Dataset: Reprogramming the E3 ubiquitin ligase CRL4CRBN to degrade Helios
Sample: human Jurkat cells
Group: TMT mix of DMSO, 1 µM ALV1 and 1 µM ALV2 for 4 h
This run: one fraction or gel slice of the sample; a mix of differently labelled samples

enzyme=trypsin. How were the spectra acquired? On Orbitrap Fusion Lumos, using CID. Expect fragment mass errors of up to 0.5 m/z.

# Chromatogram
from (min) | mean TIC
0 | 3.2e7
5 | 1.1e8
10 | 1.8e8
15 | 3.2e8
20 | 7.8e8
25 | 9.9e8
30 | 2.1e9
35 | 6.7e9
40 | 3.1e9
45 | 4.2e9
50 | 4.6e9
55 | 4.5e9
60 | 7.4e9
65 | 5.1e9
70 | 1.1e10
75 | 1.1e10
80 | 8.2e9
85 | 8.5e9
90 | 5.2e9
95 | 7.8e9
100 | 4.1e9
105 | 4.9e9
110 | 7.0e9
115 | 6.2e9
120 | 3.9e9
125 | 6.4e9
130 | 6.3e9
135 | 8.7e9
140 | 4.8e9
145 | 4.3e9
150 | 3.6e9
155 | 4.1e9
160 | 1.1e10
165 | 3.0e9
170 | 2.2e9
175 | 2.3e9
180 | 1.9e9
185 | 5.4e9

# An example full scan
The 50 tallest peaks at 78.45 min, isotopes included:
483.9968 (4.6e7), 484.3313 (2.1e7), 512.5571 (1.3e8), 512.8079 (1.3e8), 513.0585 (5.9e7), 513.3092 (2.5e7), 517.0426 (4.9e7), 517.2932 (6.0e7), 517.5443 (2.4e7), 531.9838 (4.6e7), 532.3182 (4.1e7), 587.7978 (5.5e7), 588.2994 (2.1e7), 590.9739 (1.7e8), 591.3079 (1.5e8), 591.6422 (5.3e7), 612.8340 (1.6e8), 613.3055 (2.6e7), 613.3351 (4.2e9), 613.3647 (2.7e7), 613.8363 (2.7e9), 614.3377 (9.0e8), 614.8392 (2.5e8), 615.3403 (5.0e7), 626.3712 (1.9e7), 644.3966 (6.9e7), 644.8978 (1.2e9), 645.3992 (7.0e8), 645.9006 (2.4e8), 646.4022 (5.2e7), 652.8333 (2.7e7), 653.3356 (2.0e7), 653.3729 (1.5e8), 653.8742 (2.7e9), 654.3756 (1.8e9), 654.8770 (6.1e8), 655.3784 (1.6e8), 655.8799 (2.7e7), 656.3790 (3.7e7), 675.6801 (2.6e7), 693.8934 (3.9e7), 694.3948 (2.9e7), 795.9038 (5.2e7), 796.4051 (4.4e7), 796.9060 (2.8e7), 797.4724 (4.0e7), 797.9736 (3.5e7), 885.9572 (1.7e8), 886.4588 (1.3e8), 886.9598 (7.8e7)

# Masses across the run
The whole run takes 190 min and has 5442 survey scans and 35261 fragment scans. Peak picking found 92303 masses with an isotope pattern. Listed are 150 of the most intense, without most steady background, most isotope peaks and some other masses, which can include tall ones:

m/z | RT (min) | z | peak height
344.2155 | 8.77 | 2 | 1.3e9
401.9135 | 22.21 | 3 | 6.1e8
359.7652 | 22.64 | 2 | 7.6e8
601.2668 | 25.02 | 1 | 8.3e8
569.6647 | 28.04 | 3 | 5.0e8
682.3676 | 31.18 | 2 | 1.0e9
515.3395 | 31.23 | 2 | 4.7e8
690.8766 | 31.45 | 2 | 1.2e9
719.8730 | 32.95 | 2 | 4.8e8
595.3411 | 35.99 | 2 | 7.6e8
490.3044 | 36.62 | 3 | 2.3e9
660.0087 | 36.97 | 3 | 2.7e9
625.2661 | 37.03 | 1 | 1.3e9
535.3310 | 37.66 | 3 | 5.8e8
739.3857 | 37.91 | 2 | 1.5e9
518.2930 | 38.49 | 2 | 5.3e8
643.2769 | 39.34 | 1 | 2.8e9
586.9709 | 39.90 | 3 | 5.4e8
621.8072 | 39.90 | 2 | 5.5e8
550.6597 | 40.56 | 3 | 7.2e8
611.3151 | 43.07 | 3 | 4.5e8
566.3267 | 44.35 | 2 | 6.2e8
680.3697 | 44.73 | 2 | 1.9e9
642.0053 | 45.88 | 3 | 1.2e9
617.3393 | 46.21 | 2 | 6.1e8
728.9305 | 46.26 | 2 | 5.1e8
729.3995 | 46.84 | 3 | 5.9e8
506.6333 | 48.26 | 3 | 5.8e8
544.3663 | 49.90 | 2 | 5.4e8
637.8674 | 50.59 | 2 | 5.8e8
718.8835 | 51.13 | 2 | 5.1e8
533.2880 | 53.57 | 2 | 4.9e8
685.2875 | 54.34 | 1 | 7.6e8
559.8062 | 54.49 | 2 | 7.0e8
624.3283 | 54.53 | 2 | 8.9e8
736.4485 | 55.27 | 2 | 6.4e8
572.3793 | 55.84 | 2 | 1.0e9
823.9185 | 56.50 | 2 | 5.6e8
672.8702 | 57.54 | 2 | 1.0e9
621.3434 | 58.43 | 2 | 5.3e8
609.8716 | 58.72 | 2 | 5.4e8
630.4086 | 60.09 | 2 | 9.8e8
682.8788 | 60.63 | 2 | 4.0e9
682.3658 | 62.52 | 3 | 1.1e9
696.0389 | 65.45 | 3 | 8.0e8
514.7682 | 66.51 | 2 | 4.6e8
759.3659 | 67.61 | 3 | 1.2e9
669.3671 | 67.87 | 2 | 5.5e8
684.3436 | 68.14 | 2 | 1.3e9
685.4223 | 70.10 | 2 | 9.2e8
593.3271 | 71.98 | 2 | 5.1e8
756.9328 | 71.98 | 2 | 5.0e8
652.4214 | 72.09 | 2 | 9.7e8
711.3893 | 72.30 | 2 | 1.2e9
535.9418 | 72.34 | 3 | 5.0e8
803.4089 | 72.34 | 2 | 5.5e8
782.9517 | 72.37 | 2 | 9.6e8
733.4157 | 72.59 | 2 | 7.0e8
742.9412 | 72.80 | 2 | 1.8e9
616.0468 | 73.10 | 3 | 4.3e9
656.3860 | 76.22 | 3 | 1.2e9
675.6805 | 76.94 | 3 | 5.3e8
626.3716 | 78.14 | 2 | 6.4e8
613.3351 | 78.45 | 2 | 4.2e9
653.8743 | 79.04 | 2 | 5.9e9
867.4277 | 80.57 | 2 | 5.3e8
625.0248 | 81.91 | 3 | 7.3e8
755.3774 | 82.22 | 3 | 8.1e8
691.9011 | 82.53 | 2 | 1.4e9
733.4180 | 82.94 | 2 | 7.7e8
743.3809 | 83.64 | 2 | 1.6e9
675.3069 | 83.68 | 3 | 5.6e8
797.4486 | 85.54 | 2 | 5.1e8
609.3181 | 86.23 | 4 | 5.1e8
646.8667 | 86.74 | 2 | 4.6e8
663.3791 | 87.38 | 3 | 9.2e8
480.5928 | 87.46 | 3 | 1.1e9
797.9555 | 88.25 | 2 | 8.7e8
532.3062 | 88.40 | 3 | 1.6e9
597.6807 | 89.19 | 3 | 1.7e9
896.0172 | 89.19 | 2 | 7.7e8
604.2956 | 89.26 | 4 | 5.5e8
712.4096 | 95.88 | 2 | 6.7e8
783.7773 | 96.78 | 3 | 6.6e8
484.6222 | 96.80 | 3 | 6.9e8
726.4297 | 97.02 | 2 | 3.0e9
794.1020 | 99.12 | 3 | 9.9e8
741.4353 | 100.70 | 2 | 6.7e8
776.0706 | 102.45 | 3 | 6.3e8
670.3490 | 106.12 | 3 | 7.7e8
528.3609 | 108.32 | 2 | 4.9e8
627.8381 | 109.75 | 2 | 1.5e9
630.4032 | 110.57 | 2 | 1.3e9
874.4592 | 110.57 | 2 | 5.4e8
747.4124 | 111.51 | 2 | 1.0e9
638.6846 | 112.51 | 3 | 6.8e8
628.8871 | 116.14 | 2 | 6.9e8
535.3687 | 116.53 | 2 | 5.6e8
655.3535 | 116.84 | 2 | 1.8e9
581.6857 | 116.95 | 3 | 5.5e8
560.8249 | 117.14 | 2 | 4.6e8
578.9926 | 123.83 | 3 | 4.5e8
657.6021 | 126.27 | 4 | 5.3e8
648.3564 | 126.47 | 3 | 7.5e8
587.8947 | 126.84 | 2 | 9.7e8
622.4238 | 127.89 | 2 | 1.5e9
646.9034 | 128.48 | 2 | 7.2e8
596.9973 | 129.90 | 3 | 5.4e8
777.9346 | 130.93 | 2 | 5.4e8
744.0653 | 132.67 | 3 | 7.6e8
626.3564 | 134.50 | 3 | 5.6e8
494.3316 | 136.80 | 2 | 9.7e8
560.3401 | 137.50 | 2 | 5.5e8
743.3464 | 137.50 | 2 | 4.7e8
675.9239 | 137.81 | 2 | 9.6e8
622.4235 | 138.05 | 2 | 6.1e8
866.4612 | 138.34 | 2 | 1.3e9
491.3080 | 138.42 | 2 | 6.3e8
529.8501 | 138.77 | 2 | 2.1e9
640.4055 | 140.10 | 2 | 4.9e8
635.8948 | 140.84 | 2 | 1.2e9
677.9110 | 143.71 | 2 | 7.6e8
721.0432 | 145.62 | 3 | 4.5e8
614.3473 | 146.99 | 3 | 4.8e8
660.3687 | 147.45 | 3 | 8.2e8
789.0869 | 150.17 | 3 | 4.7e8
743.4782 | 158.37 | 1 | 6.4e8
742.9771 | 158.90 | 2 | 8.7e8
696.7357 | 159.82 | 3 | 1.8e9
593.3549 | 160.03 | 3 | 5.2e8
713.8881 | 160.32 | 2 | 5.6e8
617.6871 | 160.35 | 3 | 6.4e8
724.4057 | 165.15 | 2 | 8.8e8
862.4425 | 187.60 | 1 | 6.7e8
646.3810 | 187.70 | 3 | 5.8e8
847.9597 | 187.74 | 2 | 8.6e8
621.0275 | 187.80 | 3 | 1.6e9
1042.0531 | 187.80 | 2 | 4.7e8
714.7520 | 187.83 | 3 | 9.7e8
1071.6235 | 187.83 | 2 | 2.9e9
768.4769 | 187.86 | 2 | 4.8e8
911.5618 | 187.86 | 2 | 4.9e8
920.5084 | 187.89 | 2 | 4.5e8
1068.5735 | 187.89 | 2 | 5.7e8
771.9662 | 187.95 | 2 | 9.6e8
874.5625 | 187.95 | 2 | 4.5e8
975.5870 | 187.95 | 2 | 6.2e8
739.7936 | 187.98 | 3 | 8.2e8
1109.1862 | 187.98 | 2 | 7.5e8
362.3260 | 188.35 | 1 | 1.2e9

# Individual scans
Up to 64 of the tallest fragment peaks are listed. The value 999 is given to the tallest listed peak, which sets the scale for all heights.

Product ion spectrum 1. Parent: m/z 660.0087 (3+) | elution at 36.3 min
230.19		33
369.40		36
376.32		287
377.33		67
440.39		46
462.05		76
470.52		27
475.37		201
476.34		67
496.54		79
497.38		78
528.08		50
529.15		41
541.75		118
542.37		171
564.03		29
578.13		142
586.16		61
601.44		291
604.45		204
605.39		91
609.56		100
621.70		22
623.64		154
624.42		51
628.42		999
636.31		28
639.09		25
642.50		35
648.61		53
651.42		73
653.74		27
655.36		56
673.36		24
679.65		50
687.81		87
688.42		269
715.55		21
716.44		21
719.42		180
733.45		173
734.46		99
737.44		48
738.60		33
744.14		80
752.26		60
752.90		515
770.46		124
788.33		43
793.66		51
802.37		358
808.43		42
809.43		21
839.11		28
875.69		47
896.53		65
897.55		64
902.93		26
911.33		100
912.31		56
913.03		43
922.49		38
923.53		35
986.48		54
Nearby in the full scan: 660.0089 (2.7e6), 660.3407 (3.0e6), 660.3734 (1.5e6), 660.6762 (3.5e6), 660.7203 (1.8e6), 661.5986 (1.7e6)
What it could be:
1. (tmt)-HELQANC(cam)YEEVK(tmt) (near certain, 99%)
Protein: Cofilin-1 (CFL1, P23528)
Peak assignments: 376.32: y1 | 377.33: y1 isotope | 475.37: y2 | 476.34: y2 isotope | 541.75: b7²⁺ | 604.45: y3 | 605.39: y3 isotope | 623.64: b8²⁺ | 687.81: b9²⁺ | 719.42: b4-H2O | 733.45: y4 | 734.46: y4 isotope | 737.44: b4 | 802.37: b11²⁺ | 808.43: b5 | 809.43: b5 isotope | 896.53: y5 | 922.49: b6

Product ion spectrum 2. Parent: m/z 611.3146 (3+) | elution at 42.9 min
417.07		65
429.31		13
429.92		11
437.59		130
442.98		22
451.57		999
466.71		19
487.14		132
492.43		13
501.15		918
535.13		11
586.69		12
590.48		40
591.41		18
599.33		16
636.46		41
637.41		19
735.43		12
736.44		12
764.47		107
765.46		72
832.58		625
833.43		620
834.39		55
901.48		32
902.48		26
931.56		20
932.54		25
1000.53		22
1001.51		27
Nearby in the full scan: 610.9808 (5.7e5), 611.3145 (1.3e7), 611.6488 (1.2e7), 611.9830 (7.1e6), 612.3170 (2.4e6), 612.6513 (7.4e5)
What it could be:
1. (tmt)-YNEQHVPGSPFTAR (very likely, 90%)
Protein: Filamin-A (FLNA, P21333)
Peak assignments: 417.07: y8²⁺ | 451.57: b5²⁺ | 501.15: b6²⁺ | 636.46: b3 | 637.41: b3 isotope | 735.43: y7 | 764.47: b4 | 832.58: y8 | 901.48: b5 | 931.56: y9 | 1000.53: b6

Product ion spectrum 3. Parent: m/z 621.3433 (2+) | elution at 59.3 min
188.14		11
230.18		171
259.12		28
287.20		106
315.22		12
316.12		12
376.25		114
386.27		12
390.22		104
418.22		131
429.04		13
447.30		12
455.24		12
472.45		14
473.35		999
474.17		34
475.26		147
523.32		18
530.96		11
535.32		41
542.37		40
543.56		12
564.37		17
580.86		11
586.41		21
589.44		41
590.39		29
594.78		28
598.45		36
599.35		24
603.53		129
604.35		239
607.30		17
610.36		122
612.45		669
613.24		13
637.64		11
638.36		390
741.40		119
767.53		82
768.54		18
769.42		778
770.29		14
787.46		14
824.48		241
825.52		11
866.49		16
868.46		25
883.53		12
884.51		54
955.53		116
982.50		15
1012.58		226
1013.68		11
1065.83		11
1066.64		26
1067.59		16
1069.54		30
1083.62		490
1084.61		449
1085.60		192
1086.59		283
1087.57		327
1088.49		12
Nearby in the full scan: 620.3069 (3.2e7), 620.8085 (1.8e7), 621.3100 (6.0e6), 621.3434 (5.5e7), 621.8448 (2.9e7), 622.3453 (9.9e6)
What it could be:
1. (tmt)-GMGYMPK(tmt) (near certain, 99%)
Protein: Coronin-1A (CORO1A, P31146) (or a close relative)
Peak assignments: 259.12: a1 | 287.20: b1 | 376.25: y1 | 390.22: a2 | 418.22: b2 | 473.35: y2 | 474.17: y2 isotope | 475.26: b3 | 586.41: y3-H2O | 604.35: y3 | 610.36: a4 | 612.45: p-H2O²⁺ | 638.36: b4 | 741.40: a5 | 767.53: y4 | 768.54: y4 isotope | 769.42: b5 | 770.29: b5 isotope | 824.48: y5 | 825.52: y5 isotope | 955.53: y6

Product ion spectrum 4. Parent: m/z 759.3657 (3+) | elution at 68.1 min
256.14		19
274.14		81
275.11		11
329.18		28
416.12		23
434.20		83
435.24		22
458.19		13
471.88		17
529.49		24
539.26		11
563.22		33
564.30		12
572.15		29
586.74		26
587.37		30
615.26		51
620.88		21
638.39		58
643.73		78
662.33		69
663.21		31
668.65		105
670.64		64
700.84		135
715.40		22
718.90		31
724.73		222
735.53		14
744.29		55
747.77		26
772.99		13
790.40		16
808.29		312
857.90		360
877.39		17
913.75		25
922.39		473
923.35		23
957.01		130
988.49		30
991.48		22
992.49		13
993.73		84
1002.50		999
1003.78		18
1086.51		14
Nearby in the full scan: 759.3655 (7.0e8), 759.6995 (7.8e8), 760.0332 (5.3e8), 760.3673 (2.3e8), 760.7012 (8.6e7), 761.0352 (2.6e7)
What it could be:
1. (tmt)-HPHDIIDDINSGAVEC(cam)PAS (near certain, 99%)
Protein: Large ribosomal subunit protein uL11 (RPL12, P30050)
Peak assignments: 274.14: y3 | 416.12: y4-H2O | 434.20: y4 | 435.24: y4 isotope | 529.49: b7²⁺ | 563.22: y5 | 564.30: y5 isotope | 586.74: b8²⁺ | 662.33: y6 | 663.21: y6 isotope | 668.65: b16³⁺ | 700.84: b10²⁺ or b17³⁺ | 724.73: b18³⁺ | 808.29: b13²⁺ | 857.90: b14²⁺ | 877.39: y9 | 922.39: b15²⁺ | 991.48: y10 | 992.49: y10 isotope

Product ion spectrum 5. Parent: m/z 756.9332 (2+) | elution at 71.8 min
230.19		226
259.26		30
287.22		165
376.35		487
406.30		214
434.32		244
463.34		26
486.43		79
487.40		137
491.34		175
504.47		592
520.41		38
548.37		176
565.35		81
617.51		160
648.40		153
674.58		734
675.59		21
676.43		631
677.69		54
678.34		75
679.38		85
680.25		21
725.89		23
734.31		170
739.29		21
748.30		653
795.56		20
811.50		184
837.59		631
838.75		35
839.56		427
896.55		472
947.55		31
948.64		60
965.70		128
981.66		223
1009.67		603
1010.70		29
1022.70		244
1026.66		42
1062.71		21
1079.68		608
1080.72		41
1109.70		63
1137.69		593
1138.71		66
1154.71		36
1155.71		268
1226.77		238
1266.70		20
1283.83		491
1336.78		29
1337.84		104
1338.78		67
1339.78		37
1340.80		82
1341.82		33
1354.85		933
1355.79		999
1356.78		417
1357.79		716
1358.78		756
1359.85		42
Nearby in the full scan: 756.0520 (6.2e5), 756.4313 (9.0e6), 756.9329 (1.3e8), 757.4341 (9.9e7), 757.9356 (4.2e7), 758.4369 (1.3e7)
What it could be:
1. (tmt)-GFGGQYGIQK(tmt) (near certain, 99%)
Protein: Hematopoietic lineage cell-specific protein (HCLS1, P14317)
Peak assignments: 259.26: a1 | 287.22: b1 | 376.35: y1 | 406.30: a2 | 434.32: b2 | 463.34: a3 | 486.43: y2-H2O | 487.40: y2-NH3 | 491.34: b3 | 504.47: y2 | 520.41: a4 | 548.37: b4 | 617.51: y3 | 674.58: y4 | 675.59: y4 isotope | 676.43: b5 | 748.30: p-H2O²⁺ | 811.50: a6 | 837.59: y5 | 838.75: y5 isotope | 839.56: b6 | 896.55: b7 | 947.55: y6-H2O | 948.64: y6-NH3 | 965.70: y6 | 981.66: a8 | 1009.67: b8 | 1010.70: b8 isotope | 1022.70: y7 | 1062.71: y8-NH3 | 1079.68: y8 | 1080.72: y8 isotope | 1109.70: a9 | 1137.69: b9 | 1138.71: b9 isotope | 1226.77: y9

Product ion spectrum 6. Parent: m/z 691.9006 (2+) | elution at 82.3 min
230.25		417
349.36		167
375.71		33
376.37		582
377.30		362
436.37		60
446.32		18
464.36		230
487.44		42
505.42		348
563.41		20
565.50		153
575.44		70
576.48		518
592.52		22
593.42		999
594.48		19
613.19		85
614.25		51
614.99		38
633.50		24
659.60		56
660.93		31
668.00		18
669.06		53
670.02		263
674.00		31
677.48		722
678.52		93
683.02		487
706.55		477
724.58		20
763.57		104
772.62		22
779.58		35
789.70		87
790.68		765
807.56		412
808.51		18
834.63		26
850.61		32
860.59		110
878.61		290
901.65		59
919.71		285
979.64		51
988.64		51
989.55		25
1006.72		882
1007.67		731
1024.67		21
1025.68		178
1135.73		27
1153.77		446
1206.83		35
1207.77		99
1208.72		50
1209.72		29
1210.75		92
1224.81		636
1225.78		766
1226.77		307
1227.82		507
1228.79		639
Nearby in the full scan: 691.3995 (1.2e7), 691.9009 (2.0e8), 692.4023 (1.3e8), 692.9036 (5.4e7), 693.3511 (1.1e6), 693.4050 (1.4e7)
What it could be:
1. (tmt)-FSELTAEK(tmt) (near certain, 99%)
Protein: T-complex protein 1 subunit epsilon (CCT5, P48643)
Peak assignments: 349.36: a1 | 376.37: y1 | 436.37: a2 | 446.32: b2-H2O | 464.36: b2 | 487.44: y2-H2O | 505.42: y2 | 565.50: a3 | 575.44: b3-H2O | 576.48: y3 | 593.42: b3 | 594.48: b3 isotope | 659.60: y4-H2O | 677.48: y4 | 678.52: y4 isotope | 683.02: p-H2O²⁺ | 706.55: b4 | 772.62: y5-H2O | 779.58: a5 | 789.70: b5-H2O | 790.68: y5 | 807.56: b5 | 808.51: b5 isotope | 850.61: a6 | 860.59: b6-H2O | 878.61: b6 | 901.65: y6-H2O | 919.71: y6 | 979.64: a7 | 988.64: y7-H2O | 1006.72: y7

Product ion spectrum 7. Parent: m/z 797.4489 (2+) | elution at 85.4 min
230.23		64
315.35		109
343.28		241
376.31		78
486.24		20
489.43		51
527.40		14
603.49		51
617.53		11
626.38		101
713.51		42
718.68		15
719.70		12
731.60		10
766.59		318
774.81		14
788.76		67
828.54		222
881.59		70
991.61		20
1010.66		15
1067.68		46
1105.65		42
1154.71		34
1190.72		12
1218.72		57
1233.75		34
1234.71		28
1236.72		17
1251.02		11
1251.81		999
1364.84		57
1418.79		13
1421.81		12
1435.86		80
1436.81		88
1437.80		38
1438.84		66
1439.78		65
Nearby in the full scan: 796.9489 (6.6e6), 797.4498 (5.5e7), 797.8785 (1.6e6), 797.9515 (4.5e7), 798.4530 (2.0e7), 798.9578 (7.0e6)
What it could be:
1. (tmt)-LPSGEDYNLK(tmt) (near certain, 99%)
Protein: Protein SGT1 homolog (SUGT1, Q9Y2Z0)
Peak assignments: 315.35: a1 | 343.28: b1 | 376.31: y1 | 489.43: y2 | 527.40: b3 | 603.49: y3 | 626.38: y9²⁺ | 713.51: b5 | 766.59: y4 | 788.76: p-H2O²⁺ | 828.54: b6 | 881.59: y5 | 991.61: b7 | 1010.66: y6 | 1067.68: y7 | 1105.65: b8 | 1154.71: y8 | 1218.72: b9 | 1233.75: y9-H2O | 1251.81: y9

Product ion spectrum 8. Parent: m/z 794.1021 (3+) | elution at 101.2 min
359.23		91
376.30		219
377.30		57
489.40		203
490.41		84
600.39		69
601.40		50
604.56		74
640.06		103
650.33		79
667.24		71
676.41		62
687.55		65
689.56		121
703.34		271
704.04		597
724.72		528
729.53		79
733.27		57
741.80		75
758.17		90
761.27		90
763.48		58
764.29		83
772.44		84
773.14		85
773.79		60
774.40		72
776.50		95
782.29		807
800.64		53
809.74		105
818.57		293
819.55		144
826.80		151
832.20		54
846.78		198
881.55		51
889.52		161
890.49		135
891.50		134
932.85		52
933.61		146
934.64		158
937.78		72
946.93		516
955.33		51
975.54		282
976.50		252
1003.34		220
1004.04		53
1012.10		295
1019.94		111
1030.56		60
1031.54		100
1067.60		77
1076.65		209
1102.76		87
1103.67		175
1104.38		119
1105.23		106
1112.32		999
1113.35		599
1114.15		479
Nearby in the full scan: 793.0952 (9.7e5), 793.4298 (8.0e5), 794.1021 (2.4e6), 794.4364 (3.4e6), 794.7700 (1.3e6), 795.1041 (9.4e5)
What it could be:
1. (tmt)-ELQEMDK(tmt)DDESLIK(tmt) (near certain, 99%)
Protein: Rho GDP-dissociation inhibitor 2 (ARHGDIB, P52566)
Peak assignments: 359.23: b1 | 376.30: y1 | 377.30: y1 isotope | 489.40: y2 | 490.41: y2 isotope | 600.39: b3 | 689.56: y4 | 703.34: y8²⁺ | 724.72: b8²⁺ | 729.53: b4 | 761.27: y9²⁺ | 773.14: b9-H2O²⁺ | 782.29: b9²⁺ | 800.64: y5-H2O | 818.57: y5 | 819.55: y5 isotope | 826.80: y10²⁺ | 846.78: b10²⁺ | 933.61: y6 | 946.93: b12²⁺ | 955.33: y12²⁺ | 975.54: b6 | 1030.56: y7-H2O | 1031.54: y7-NH3

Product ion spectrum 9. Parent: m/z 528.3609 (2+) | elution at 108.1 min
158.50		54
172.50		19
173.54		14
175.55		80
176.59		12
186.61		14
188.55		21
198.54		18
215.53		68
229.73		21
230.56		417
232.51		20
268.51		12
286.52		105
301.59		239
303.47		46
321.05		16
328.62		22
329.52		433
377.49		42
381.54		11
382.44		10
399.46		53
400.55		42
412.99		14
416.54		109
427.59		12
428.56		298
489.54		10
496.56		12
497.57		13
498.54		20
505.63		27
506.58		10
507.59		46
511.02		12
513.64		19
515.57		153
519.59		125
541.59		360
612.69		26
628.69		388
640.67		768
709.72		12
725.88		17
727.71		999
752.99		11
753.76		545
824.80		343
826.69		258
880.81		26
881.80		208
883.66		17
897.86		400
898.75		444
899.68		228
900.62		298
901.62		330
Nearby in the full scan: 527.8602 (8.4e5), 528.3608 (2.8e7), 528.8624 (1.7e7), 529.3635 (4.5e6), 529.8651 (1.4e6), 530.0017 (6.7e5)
What it could be:
1. (tmt)-VVLVLAGR (near certain, 99%)
Protein: Large ribosomal subunit protein eL27 (RPL27, P61353)
Peak assignments: 232.51: y2 | 301.59: a1 | 303.47: y3 | 329.52: b1 | 399.46: y4-NH3 | 416.54: y4 | 428.56: b2 | 498.54: y5-NH3 | 515.57: y5 | 519.59: p-H2O²⁺ | 541.59: b3 | 612.69: a4 | 628.69: y6 | 640.67: b4 | 727.71: y7 | 753.76: b5 | 824.80: b6 | 881.80: b7

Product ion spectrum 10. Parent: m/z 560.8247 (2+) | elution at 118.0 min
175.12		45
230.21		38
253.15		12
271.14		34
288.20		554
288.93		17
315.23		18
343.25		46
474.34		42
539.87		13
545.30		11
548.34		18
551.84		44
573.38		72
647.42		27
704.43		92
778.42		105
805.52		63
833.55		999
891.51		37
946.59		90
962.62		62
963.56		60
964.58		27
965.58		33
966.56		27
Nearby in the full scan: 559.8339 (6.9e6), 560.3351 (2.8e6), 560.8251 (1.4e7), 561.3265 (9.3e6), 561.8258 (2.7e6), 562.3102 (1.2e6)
What it could be:
1. (tmt)-LMVMEIR (near certain, 99%)
Protein: Proteasome activator complex subunit 1 (PSME1, Q06323)
Peak assignments: 175.12: y1 | 271.14: y2-NH3 | 288.20: y2 | 315.23: a1 | 343.25: b1 | 474.34: b2 | 545.30: a3 | 548.34: y4 | 551.84: p-H2O²⁺ | 573.38: b3 | 647.42: y5 | 704.43: b4 | 778.42: y6 | 805.52: a5 | 833.55: b5 | 946.59: b6

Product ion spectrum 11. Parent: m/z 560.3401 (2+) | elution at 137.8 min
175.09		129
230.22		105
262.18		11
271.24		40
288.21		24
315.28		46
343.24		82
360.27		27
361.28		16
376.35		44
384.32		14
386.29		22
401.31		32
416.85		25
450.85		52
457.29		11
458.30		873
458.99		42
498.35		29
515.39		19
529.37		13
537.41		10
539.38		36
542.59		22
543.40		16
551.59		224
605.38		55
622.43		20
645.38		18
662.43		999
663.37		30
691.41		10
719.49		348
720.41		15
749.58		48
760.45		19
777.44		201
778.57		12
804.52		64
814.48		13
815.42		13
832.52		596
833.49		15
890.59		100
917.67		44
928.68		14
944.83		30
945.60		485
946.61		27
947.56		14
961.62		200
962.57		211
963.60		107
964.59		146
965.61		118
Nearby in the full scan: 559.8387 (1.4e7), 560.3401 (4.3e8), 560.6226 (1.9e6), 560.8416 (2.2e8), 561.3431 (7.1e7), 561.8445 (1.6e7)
What it could be:
1. (tmt)-LDFNLIR (near certain, 99%)
Protein: Bifunctional purine biosynthesis protein ATIC (ATIC, P31939)
Peak assignments: 175.09: y1 | 271.24: y2-NH3 | 288.21: y2 | 315.28: a1 | 343.24: b1 | 401.31: y3 | 458.30: b2 | 498.35: y4-NH3 | 551.59: p-H2O²⁺ | 605.38: b3 | 662.43: y5 | 663.37: y5 isotope | 719.49: b4 | 720.41: b4 isotope | 777.44: y6 | 778.57: y6 isotope | 804.52: a5 | 832.52: b5 | 833.49: b5 isotope | 917.67: a6 | 945.60: b6 | 946.61: b6 isotope

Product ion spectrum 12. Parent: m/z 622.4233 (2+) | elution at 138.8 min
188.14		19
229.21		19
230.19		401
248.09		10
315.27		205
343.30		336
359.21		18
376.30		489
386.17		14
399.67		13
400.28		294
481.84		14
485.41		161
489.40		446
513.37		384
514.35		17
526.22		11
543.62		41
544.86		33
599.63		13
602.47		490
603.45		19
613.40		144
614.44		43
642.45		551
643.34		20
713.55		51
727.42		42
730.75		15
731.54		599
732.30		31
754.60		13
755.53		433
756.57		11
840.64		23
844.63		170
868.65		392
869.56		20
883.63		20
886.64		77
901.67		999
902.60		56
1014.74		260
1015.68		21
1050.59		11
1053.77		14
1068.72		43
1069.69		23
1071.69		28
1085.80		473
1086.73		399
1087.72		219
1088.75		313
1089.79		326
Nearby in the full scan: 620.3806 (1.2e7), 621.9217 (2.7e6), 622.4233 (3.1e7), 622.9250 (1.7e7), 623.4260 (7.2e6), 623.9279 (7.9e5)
What it could be:
1. (tmt)-IGIEIIK(tmt) (near certain, 99%)
Protein: 60 kDa heat shock protein, mitochondrial (HSPD1, P10809)
Peak assignments: 315.27: a1 | 343.30: b1 | 376.30: y1 | 400.28: b2 | 485.41: a3 | 489.40: y2 | 513.37: b3 | 514.35: b3 isotope | 602.47: y3 | 603.45: y3 isotope | 613.40: p-H2O²⁺ | 642.45: b4 | 643.34: b4 isotope | 713.55: y4-H2O | 731.54: y4 | 755.53: b5 | 756.57: b5 isotope | 840.64: a6 | 844.63: y5 | 868.65: b6 | 869.56: b6 isotope | 883.63: y6-H2O | 901.67: y6 | 902.60: y6 isotope

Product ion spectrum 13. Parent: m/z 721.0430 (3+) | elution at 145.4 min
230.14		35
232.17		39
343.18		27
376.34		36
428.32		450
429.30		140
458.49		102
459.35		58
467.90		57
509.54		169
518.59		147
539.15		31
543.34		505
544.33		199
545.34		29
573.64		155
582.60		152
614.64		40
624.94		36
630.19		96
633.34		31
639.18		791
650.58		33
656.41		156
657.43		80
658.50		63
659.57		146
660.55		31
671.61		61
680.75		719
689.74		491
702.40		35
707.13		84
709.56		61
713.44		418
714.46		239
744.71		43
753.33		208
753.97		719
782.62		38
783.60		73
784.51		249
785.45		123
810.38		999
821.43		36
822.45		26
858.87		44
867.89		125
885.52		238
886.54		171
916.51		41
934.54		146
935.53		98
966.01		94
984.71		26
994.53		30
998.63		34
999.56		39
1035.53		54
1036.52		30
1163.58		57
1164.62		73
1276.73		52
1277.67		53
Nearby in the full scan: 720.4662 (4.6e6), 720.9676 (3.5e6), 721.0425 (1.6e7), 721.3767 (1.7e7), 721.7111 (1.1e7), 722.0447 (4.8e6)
What it could be:
1. (tmt)-AC(cam)GDSTLTQITAGLDPVGR (near certain, 99%)
Protein: Guanine nucleotide-binding protein G(I)/G(S)/G(T) subunit beta-2 (GNB2, P62879)
Peak assignments: 232.17: y2 | 428.32: y4 | 429.30: y4 isotope | 543.34: y5 | 544.33: y5 isotope | 582.60: b9²⁺ | 614.64: y12²⁺ | 633.34: b4 | 639.18: b10²⁺ | 656.41: y6 | 657.43: y6 isotope | 689.74: b11²⁺ | 702.40: b5-H2O | 713.44: y7 | 714.46: y7 isotope | 753.33: b13²⁺ | 784.51: y8 | 785.45: y8 isotope | 810.38: b14²⁺ | 821.43: b6 | 867.89: b15²⁺ | 885.52: y9 | 886.54: y9 isotope | 934.54: b7 | 935.53: b7 isotope | 998.63: y10 | 1035.53: b8 | 1036.52: b8 isotope | 1163.58: b9 | 1276.73: b10

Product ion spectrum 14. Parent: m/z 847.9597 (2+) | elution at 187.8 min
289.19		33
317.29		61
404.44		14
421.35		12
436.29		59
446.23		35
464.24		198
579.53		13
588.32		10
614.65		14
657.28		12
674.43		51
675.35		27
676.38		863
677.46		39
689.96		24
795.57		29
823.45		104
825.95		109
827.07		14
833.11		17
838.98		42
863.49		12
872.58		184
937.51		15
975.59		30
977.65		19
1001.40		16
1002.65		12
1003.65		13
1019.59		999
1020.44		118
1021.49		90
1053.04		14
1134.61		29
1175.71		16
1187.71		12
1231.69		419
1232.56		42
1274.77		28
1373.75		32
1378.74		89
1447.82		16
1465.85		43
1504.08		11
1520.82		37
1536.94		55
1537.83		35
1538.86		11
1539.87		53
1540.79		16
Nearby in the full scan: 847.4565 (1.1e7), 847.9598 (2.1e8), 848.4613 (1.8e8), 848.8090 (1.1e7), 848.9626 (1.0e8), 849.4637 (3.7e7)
What it could be:
1. (tmt)-SFPDFPTPGVVFR (near certain, 99%)
Protein: Adenine phosphoribosyltransferase (APRT, P07741)
Peak assignments: 289.19: a1 | 317.29: b1 | 436.29: a2 | 446.23: b2-H2O | 464.24: b2 | 674.43: y6 | 675.35: y6 isotope | 676.38: b4 | 677.46: b4 isotope | 689.96: y12²⁺ | 795.57: a5 | 823.45: b5 | 838.98: p-H2O²⁺ | 872.58: y8 | 1019.59: y9 | 1020.44: y9 isotope | 1134.61: y10 | 1231.69: y11 | 1232.56: y11 isotope | 1274.77: b10 | 1373.75: b11 | 1378.74: y12 | 1520.82: b12

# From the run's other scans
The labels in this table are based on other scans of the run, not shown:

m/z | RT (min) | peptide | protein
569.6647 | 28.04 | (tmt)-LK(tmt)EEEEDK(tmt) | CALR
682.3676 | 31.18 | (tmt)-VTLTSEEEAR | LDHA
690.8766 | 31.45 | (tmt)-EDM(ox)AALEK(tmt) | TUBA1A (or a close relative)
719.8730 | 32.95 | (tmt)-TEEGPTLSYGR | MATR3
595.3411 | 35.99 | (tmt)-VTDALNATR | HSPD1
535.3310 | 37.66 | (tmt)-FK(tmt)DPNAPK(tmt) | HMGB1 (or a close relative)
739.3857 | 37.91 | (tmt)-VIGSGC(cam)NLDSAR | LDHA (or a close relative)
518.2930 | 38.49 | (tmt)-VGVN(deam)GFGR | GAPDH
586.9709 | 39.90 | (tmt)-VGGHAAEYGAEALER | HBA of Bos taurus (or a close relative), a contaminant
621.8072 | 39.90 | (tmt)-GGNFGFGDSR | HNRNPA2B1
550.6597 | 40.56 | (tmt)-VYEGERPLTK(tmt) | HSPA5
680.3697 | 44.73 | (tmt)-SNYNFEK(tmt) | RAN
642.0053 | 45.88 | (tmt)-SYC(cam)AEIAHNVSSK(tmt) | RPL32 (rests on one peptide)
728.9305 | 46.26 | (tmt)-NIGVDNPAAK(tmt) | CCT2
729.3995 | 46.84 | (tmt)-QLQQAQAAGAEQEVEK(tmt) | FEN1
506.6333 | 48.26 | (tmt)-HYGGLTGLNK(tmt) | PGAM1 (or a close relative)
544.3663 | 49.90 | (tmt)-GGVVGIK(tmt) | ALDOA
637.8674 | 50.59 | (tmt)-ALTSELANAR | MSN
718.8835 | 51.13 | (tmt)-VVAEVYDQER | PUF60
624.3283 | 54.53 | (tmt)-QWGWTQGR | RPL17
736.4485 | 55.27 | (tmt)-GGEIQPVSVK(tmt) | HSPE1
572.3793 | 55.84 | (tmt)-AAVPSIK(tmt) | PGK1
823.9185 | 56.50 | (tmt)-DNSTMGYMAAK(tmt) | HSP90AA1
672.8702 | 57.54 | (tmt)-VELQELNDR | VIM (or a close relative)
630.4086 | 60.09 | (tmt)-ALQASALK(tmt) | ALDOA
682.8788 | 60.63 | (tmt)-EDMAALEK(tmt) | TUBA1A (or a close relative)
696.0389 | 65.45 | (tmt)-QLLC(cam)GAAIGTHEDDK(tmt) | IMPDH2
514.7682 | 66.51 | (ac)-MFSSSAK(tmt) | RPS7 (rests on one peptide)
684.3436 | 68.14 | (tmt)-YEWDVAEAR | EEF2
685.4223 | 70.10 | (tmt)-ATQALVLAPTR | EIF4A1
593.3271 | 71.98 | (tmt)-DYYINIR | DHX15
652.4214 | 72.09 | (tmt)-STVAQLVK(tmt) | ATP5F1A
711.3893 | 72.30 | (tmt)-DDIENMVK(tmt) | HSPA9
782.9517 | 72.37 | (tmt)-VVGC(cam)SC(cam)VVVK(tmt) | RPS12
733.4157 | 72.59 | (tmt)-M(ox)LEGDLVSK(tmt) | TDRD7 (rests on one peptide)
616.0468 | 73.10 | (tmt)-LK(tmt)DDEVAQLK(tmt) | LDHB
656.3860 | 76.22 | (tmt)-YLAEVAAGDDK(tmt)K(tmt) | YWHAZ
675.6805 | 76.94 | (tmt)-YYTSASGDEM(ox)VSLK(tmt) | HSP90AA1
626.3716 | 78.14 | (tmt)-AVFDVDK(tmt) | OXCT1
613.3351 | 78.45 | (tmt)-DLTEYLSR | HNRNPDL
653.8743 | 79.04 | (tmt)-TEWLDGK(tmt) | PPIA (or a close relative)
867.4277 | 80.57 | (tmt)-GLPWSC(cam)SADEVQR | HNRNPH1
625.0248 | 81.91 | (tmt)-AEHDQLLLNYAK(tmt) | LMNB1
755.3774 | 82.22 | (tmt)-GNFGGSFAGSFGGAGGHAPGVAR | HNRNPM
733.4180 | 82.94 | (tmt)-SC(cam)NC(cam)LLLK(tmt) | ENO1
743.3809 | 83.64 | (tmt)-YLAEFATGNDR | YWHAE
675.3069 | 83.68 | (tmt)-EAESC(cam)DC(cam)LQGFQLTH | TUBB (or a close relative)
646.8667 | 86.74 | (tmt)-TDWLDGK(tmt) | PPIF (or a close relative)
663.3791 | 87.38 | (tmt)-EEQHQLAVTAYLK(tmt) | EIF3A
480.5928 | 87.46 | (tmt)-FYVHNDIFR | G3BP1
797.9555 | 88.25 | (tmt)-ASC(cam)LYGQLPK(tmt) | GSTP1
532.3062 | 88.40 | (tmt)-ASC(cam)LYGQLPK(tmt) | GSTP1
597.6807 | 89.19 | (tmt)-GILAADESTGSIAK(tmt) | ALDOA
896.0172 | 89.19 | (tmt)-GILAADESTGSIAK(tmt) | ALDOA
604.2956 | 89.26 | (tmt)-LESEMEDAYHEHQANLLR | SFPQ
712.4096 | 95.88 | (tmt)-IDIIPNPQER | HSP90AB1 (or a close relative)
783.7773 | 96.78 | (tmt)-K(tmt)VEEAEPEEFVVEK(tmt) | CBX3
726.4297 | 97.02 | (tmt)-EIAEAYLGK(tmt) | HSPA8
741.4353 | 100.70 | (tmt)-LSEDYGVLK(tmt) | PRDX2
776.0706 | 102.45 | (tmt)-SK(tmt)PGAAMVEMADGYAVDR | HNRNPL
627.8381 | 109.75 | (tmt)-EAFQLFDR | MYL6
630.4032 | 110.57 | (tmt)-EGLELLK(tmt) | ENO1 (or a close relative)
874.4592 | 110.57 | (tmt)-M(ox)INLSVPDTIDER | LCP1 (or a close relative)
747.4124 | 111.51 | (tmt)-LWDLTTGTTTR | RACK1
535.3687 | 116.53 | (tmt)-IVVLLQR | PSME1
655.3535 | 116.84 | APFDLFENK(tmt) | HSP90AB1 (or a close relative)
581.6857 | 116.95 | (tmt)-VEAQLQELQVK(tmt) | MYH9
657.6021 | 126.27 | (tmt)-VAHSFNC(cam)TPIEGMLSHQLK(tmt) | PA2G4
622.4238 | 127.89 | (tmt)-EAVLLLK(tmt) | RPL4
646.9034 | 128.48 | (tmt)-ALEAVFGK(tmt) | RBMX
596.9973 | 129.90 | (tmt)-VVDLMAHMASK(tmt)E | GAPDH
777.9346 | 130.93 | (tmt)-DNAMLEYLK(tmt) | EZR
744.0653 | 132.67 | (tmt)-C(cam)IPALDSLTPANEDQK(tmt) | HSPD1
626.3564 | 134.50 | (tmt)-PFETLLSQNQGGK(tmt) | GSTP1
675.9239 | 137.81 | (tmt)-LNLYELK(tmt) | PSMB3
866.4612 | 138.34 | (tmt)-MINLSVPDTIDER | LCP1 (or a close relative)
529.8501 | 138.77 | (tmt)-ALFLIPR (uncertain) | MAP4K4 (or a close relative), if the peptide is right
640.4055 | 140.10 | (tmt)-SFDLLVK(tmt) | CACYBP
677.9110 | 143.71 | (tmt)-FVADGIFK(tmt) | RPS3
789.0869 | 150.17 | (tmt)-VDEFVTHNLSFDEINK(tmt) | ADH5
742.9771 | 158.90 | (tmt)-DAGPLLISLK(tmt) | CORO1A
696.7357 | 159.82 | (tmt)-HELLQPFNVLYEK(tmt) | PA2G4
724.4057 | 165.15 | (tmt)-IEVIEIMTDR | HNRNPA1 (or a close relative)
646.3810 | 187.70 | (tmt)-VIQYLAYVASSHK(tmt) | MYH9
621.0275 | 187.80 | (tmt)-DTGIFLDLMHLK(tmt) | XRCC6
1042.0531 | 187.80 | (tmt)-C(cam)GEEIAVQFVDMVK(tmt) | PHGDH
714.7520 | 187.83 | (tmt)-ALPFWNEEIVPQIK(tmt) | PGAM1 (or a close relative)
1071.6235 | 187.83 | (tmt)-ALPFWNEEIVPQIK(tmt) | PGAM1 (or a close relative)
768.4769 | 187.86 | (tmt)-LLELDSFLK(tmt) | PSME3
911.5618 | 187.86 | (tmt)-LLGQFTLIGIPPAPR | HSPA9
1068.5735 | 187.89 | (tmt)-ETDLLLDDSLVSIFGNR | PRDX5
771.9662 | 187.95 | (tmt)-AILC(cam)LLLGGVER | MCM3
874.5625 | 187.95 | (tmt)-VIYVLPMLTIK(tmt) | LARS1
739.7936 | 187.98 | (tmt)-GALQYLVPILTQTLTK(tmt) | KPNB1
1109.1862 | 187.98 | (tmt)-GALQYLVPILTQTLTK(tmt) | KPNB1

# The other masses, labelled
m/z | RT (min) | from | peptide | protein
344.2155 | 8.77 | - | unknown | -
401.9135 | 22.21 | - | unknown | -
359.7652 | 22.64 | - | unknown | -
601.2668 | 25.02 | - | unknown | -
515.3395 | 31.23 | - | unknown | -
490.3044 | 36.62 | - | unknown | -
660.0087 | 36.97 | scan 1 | (tmt)-HELQANC(cam)YEEVK(tmt) | CFL1
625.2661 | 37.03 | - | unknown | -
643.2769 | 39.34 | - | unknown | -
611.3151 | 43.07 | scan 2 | (tmt)-YNEQHVPGSPFTAR | FLNA
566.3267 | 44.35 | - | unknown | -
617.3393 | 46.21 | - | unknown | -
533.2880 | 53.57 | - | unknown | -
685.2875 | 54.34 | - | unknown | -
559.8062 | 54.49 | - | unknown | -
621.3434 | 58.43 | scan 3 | (tmt)-GMGYMPK(tmt) | CORO1A (or a close relative)
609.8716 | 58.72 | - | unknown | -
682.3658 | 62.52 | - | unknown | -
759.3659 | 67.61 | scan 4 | (tmt)-HPHDIIDDINSGAVEC(cam)PAS | RPL12
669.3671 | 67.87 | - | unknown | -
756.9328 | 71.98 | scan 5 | (tmt)-GFGGQYGIQK(tmt) | HCLS1
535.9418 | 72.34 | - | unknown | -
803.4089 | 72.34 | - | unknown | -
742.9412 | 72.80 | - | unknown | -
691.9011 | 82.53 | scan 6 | (tmt)-FSELTAEK(tmt) | CCT5
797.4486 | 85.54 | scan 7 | (tmt)-LPSGEDYNLK(tmt) | SUGT1
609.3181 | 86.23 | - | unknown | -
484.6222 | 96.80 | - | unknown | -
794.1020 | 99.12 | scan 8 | (tmt)-ELQEMDK(tmt)DDESLIK(tmt) | ARHGDIB
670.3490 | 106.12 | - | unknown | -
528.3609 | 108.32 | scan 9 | (tmt)-VVLVLAGR | RPL27
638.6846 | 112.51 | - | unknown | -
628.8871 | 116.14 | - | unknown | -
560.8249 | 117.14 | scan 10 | (tmt)-LMVMEIR | PSME1
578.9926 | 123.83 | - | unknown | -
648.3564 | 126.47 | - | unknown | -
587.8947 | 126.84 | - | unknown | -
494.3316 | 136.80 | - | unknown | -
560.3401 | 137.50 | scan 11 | (tmt)-LDFNLIR | ATIC
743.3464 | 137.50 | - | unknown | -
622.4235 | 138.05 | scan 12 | (tmt)-IGIEIIK(tmt) | HSPD1
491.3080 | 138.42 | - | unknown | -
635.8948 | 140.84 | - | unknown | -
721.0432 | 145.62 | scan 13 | (tmt)-AC(cam)GDSTLTQITAGLDPVGR | GNB2
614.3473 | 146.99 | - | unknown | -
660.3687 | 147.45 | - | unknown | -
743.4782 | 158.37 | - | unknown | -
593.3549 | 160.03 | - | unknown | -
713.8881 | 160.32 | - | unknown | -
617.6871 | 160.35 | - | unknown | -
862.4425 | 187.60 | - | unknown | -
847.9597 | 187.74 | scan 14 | (tmt)-SFPDFPTPGVVFR | APRT
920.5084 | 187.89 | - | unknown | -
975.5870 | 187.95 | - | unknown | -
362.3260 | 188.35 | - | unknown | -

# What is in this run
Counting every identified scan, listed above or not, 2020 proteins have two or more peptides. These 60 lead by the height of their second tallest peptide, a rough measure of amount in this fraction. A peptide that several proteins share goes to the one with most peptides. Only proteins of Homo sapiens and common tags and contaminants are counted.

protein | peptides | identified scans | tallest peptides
Tubulin alpha-1A chain (TUBA1A, Q71U36) (or a close relative) | 17 | 111 | 4.0e9 3.2e9 2.2e9
Alpha-enolase (ENO1, P06733) | 14 | 26 | 2.5e9 1.3e9 7.7e8
L-lactate dehydrogenase A chain (LDHA, P00338) | 14 | 30 | 1.5e9 1.0e9 1.3e8
Fructose-bisphosphate aldolase A (ALDOA, P04075) | 12 | 31 | 9.8e8 7.7e8 5.4e8
60 kDa heat shock protein, mitochondrial (HSPD1, P10809) | 16 | 38 | 7.6e8 7.6e8 6.1e8
Heat shock protein HSP 90-beta (HSP90AB1, P08238) | 14 | 23 | 1.8e9 6.7e8 4.1e7
Phosphoglycerate mutase 1 (PGAM1, P18669) | 6 | 11 | 2.9e9 5.8e8 3.5e7
ATP synthase F(1) complex subunit alpha, mitochondrial (ATP5F1A, P25705) | 3 | 7 | 9.7e8 5.7e8 8.9e6
Glutathione S-transferase P (GSTP1, P09211) | 7 | 37 | 1.6e9 5.6e8 4.3e8
Myosin-9 (MYH9, P35579) | 28 | 55 | 5.8e8 5.5e8 2.8e8
Heterogeneous nuclear ribonucleoproteins A2/B1 (HNRNPA2B1, P22626) | 8 | 28 | 2.1e9 5.5e8 1.7e7
Glyceraldehyde-3-phosphate dehydrogenase (GAPDH, P04406) | 15 | 56 | 1.3e9 5.4e8 5.3e8
Heat shock protein HSP 90-alpha (HSP90AA1, P07900) | 33 | 152 | 5.6e8 5.3e8 3.3e8
Proliferation-associated protein 2G4 (PA2G4, Q9UQ80) | 7 | 54 | 1.8e9 5.3e8 4.3e8
Coronin-1A (CORO1A, P31146) | 9 | 31 | 8.7e8 5.3e8 3.7e7
Stress-70 protein, mitochondrial (HSPA9, P38646) | 10 | 25 | 1.2e9 4.9e8 2.1e7
Proteasome activator complex subunit 1 (PSME1, Q06323) | 4 | 17 | 5.6e8 4.6e8 1.0e7
Non-POU domain-containing octamer-binding protein (NONO, Q15233) | 6 | 29 | 5.6e8 4.1e8 5.4e7
Vimentin (VIM, P08670) | 8 | 16 | 1.0e9 4.1e8 3.0e8
D-3-phosphoglycerate dehydrogenase (PHGDH, O43175) | 7 | 15 | 4.7e8 4.1e8 2.8e8
Glutamine--tRNA ligase (QARS1, P47897) | 6 | 9 | 4.0e8 4.0e8 8.0e7
Calcyclin-binding protein (CACYBP, Q9HB71) | 4 | 12 | 4.9e8 3.9e8 2.7e8
Heterogeneous nuclear ribonucleoprotein L (HNRNPL, P14866) | 13 | 62 | 6.3e8 3.6e8 2.8e8
Elongation factor 2 (EEF2, P13639) | 12 | 26 | 1.3e9 3.5e8 1.5e8
T-complex protein 1 subunit epsilon (CCT5, P48643) | 8 | 29 | 1.4e9 3.4e8 1.5e8
Talin-1 (TLN1, Q9Y490) | 17 | 31 | 4.2e8 3.2e8 1.7e8
Phosphoglycerate kinase 1 (PGK1, P00558) | 10 | 38 | 1.0e9 3.1e8 1.1e8
T-complex protein 1 subunit eta (CCT7, Q99832) | 8 | 21 | 3.2e8 3.1e8 6.2e7
Inorganic pyrophosphatase (PPA1, Q15181) | 5 | 16 | 4.1e8 3.1e8 1.4e8
Hemoglobin subunit alpha (HBA, P01966, Bos taurus), a common contaminant | 3 | 5 | 5.4e8 3.1e8 1.8e7
Inosine-5'-monophosphate dehydrogenase 2 (IMPDH2, P12268) | 9 | 18 | 8.0e8 3.0e8 5.9e7
Adenosine deaminase (ADA, P00813) | 9 | 58 | 4.3e8 2.8e8 2.2e8
Adenylyl cyclase-associated protein 1 (CAP1, Q01518) | 5 | 10 | 4.2e8 2.8e8 2.1e8
Cofilin-1 (CFL1, P23528) | 9 | 19 | 2.7e9 2.7e8 1.1e7
Septin-1 (SEPTIN1, Q8WYJ6) | 5 | 18 | 3.3e8 2.7e8 1.8e8
Flap endonuclease 1 (FEN1, P39748) | 4 | 6 | 5.9e8 2.6e8 6.7e7
U5 small nuclear ribonucleoprotein 200 kDa helicase (SNRNP200, O75643) | 14 | 26 | 2.7e8 2.5e8 2.4e8
Transaldolase (TALDO1, P37837) | 3 | 9 | 4.2e8 2.5e8 2.0e7
Spectrin alpha chain, non-erythrocytic 1 (SPTAN1, Q13813) | 21 | 35 | 3.4e8 2.4e8 1.4e8
X-ray repair cross-complementing protein 6 (XRCC6, P12956) | 8 | 22 | 1.6e9 2.4e8 6.6e7
Leucine--tRNA ligase, cytoplasmic (LARS1, Q9P2J5) | 10 | 16 | 4.5e8 2.4e8 2.1e8
Guanine nucleotide-binding protein G(I)/G(S)/G(T) subunit beta-2 (GNB2, P62879) | 4 | 14 | 4.5e8 2.4e8 1.5e8
26S proteasome regulatory subunit 8 (PSMC5, P62195) | 3 | 8 | 3.6e8 2.4e8 1.6e8
Protein SGT1 homolog (SUGT1, Q9Y2Z0) | 3 | 7 | 5.1e8 2.4e8 3.0e6
Heterogeneous nuclear ribonucleoprotein U (HNRNPU, Q00839) | 11 | 65 | 3.4e8 2.3e8 4.4e7
Elongation factor 1-alpha 1 (EEF1A1, P68104) (or a close relative) | 16 | 36 | 3.1e8 2.3e8 1.8e8
ATP-citrate synthase (ACLY, P53396) | 10 | 29 | 2.8e8 2.3e8 2.0e8
Filamin-A (FLNA, P21333) | 20 | 26 | 4.5e8 2.3e8 1.1e8
Large ribosomal subunit protein uL22 (RPL17, P18621) | 3 | 4 | 8.9e8 2.3e8 5.2e5
Poly [ADP-ribose] polymerase 1 (PARP1, P09874) | 10 | 28 | 6.0e8 2.2e8 1.9e8
Eukaryotic translation initiation factor 3 subunit B (EIF3B, P55884) | 7 | 17 | 2.4e8 2.2e8 2.1e8
N-alpha-acetyltransferase 15, NatA auxiliary subunit (NAA15, Q9BXJ9) | 7 | 14 | 2.4e8 2.2e8 1.5e8
Rab GDP dissociation inhibitor beta (GDI2, P50395) | 7 | 11 | 3.7e8 2.1e8 3.3e7
Alpha-soluble NSF attachment protein (NAPA, P54920) | 6 | 9 | 3.0e8 2.1e8 3.1e7
Large ribosomal subunit protein eL8 (RPL7A, P62424) | 4 | 12 | 3.1e8 2.0e8 1.1e7
Actin, cytoplasmic 2 (ACTG1, P63261) (or a close relative) | 21 | 53 | 2.0e8 1.9e8 1.2e8
DNA-dependent protein kinase catalytic subunit (PRKDC, P78527) | 27 | 36 | 2.0e8 1.9e8 1.8e8
Bifunctional purine biosynthesis protein ATIC (ATIC, P31939) | 10 | 23 | 5.5e8 1.9e8 4.6e7
Glucose-6-phosphate isomerase (GPI, P06744) | 8 | 20 | 3.5e8 1.9e8 2.6e7
Transferrin receptor protein 1 (TFRC, P02786) | 11 | 13 | 3.3e8 1.9e8 1.8e8